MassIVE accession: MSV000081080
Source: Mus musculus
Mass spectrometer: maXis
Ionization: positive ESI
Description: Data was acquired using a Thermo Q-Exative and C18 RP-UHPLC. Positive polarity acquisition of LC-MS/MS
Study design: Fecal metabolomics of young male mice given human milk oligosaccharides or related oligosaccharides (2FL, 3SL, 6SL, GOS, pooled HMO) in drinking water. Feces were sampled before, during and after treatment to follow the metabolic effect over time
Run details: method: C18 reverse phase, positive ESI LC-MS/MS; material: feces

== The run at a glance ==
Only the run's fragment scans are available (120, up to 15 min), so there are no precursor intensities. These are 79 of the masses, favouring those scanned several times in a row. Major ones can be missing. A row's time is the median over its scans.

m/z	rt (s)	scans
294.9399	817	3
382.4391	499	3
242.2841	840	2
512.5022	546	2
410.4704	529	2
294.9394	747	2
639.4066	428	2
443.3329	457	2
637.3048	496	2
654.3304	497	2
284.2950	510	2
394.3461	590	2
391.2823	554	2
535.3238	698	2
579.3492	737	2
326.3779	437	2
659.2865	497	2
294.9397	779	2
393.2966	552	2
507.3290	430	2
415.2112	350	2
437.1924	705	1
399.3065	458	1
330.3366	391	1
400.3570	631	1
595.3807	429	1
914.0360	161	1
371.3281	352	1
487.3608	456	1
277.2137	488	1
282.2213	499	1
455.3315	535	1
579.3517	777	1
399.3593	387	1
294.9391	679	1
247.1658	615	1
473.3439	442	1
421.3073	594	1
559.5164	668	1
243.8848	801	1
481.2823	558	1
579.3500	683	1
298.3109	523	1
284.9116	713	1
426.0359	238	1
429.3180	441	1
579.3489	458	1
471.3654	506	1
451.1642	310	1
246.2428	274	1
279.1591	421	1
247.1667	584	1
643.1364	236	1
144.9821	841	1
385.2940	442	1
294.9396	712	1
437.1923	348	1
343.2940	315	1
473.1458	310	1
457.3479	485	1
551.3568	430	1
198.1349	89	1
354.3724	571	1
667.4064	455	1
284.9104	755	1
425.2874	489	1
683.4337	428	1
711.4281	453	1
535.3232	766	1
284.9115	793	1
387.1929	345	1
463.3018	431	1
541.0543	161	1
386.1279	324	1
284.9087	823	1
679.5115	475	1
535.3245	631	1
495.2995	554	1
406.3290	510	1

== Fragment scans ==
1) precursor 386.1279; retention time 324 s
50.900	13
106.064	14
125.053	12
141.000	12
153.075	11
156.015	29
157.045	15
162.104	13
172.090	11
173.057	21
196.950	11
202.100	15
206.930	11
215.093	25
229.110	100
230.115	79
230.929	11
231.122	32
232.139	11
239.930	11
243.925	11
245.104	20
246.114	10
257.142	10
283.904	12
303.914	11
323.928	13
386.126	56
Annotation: Likely formula C18H19N5O3S ([M+H]+, ion C18H20N5O3S+).
Peaks:
386.126: C18H20N5O3S+ (precursor)
246.114: C14H16NO3+ loss of C4H4N4S
245.104: C12H13N4O2+ loss of C6H7NOS
231.122: C15H19S+ loss of C3HN5O3
215.093: C11H11N4O+ loss of C7H9NO2S
172.090: C7H14N3S+
141.000: C6H5O2S+

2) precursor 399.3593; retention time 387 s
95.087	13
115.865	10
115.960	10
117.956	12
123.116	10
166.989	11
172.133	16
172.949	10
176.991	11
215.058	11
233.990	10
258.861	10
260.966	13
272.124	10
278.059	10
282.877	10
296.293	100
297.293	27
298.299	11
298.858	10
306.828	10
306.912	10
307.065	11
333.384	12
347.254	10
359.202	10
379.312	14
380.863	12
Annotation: Likely formula C23H46N2O3 ([M+H]+, ion C23H47N2O3+). Some main peaks are unassigned, so the spectrum may be mixed.

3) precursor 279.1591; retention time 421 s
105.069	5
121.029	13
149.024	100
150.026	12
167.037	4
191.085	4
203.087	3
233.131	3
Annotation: Likely formula C16H22O4 ([M+H]+, ion C16H23O4+). Likely class: Benzene and substituted derivatives.
Structure candidates for C16H22O4 [M+H]+, most likely first:
0.22 Octyl hydrogen phthalate, CCCCCCCCOC(=O)c1ccccc1C(=O)O
0.05 Dibutyl phthalate, CCCCOC(=O)c1ccccc1C(=O)OCCCC
0.04 Diisobutyl phthalate, CC(C)COC(=O)c1ccccc1C(=O)OCC(C)C
0.69 none of these
Peaks:
191.085: C15H11+
149.024: C8H5O3+ loss of C8H18O
121.029: C7H5O2+ loss of C9H18O2
105.069: C8H9+ loss of C8H14O4

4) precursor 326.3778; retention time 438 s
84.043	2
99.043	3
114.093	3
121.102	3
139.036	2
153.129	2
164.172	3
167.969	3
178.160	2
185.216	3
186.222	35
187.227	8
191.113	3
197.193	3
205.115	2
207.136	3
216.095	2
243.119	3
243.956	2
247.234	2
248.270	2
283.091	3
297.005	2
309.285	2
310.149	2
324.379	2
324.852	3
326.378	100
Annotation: [M]+ of C22H48N; a weak lead is Didecyl-dimethylammonium, CCCCCCCCCC[N+](C)(C)CCCCCCCCCC or something close to it. Likely class: Organonitrogen compounds.
Peaks:
326.378: C22H48N+ (precursor)
186.222: C12H28N+ loss of C10H20

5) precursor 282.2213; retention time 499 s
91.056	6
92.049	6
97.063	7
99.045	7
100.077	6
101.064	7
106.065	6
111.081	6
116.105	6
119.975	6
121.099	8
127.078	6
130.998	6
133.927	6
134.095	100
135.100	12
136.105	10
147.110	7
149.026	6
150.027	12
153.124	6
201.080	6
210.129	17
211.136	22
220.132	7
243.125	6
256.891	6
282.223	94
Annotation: Likely formula C20H27N ([M+H]+, ion C20H28N+). Likely class: Benzene and substituted derivatives.
Peaks:
282.223: C20H28N+ (precursor)
210.129: C15H16N+ loss of C5H12
134.095: C9H12N+ loss of C11H16
106.065: C7H8N+ loss of C13H20
92.049: C6H6N+ loss of C14H22

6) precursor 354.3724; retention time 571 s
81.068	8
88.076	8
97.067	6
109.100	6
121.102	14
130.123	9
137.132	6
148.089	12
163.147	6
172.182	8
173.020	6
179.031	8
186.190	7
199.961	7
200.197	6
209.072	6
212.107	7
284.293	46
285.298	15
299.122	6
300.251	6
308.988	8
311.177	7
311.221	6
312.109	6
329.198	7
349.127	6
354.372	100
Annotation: Likely formula C23H47NO ([M+H]+, ion C23H48NO+).

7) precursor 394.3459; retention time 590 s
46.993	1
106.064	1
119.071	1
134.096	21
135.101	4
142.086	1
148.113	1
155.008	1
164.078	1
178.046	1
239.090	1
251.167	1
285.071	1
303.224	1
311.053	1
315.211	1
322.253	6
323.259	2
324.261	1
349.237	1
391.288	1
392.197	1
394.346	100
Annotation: Likely formula C28H43N ([M+H]+, ion C28H44N+). This scan alone may not settle the call.
Peaks:
394.346: C28H44N+ (precursor)
322.253: C23H32N+ loss of C5H12
134.096: C9H12N+

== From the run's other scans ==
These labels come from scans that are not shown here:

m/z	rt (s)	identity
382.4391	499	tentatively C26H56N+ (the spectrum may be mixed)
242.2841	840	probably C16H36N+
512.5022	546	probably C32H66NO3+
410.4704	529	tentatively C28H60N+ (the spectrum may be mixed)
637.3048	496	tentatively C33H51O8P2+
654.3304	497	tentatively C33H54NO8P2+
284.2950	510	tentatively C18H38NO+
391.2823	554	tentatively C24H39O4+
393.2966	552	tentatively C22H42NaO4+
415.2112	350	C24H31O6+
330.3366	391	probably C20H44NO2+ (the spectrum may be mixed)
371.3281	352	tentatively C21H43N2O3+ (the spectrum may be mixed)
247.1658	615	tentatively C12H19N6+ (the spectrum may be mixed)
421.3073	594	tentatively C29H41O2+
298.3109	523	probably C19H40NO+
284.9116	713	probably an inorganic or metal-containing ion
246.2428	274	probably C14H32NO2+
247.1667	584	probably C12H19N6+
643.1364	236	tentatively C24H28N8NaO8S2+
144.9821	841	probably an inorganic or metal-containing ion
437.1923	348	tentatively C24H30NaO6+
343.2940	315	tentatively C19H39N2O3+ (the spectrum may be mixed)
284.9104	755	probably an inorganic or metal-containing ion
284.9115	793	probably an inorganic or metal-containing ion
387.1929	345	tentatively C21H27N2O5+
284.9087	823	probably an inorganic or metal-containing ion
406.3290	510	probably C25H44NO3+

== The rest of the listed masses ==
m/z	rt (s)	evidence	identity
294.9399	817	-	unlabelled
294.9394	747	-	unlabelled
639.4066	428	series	likely an ethoxylated polymer, one of a series with steps of C2H4O
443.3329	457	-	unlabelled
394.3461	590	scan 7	probably C28H43N [M+H]+
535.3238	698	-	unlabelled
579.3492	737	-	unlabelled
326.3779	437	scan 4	tentatively Didecyl-dimethylammonium or an isomer, C22H48N [M]+, usually a lab contaminant
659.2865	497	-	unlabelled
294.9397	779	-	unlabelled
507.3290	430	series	likely an ethoxylated polymer, one of a series with steps of C2H4O
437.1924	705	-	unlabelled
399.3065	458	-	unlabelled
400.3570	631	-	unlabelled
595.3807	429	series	likely an ethoxylated polymer, one of a series with steps of C2H4O
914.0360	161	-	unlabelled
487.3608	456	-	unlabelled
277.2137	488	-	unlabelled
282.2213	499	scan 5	probably C20H27N [M+H]+
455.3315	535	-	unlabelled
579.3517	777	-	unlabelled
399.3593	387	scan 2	probably C23H46N2O3 [M+H]+ (the spectrum may be mixed)
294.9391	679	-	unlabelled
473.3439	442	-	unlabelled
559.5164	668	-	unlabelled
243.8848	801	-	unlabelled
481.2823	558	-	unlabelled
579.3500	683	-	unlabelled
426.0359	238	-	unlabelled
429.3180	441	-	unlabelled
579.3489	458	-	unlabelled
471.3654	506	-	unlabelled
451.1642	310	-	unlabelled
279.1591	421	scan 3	probably C16H22O4 [M+H]+
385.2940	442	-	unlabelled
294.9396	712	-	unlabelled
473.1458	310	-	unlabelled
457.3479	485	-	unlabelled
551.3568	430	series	likely an ethoxylated polymer, one of a series with steps of C2H4O
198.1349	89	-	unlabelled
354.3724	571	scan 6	probably C23H47NO [M+H]+
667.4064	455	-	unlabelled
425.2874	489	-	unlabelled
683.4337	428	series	likely an ethoxylated polymer, one of a series with steps of C2H4O
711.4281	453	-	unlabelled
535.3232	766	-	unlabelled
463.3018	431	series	likely an ethoxylated polymer, one of a series with steps of C2H4O
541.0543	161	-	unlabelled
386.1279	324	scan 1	probably C18H19N5O3S [M+H]+
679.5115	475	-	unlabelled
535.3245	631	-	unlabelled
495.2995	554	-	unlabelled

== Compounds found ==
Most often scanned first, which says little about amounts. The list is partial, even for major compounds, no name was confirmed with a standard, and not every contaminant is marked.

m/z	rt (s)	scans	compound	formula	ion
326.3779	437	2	tentatively Didecyl-dimethylammonium or an isomer, usually a lab contaminant	C22H48N	[M]+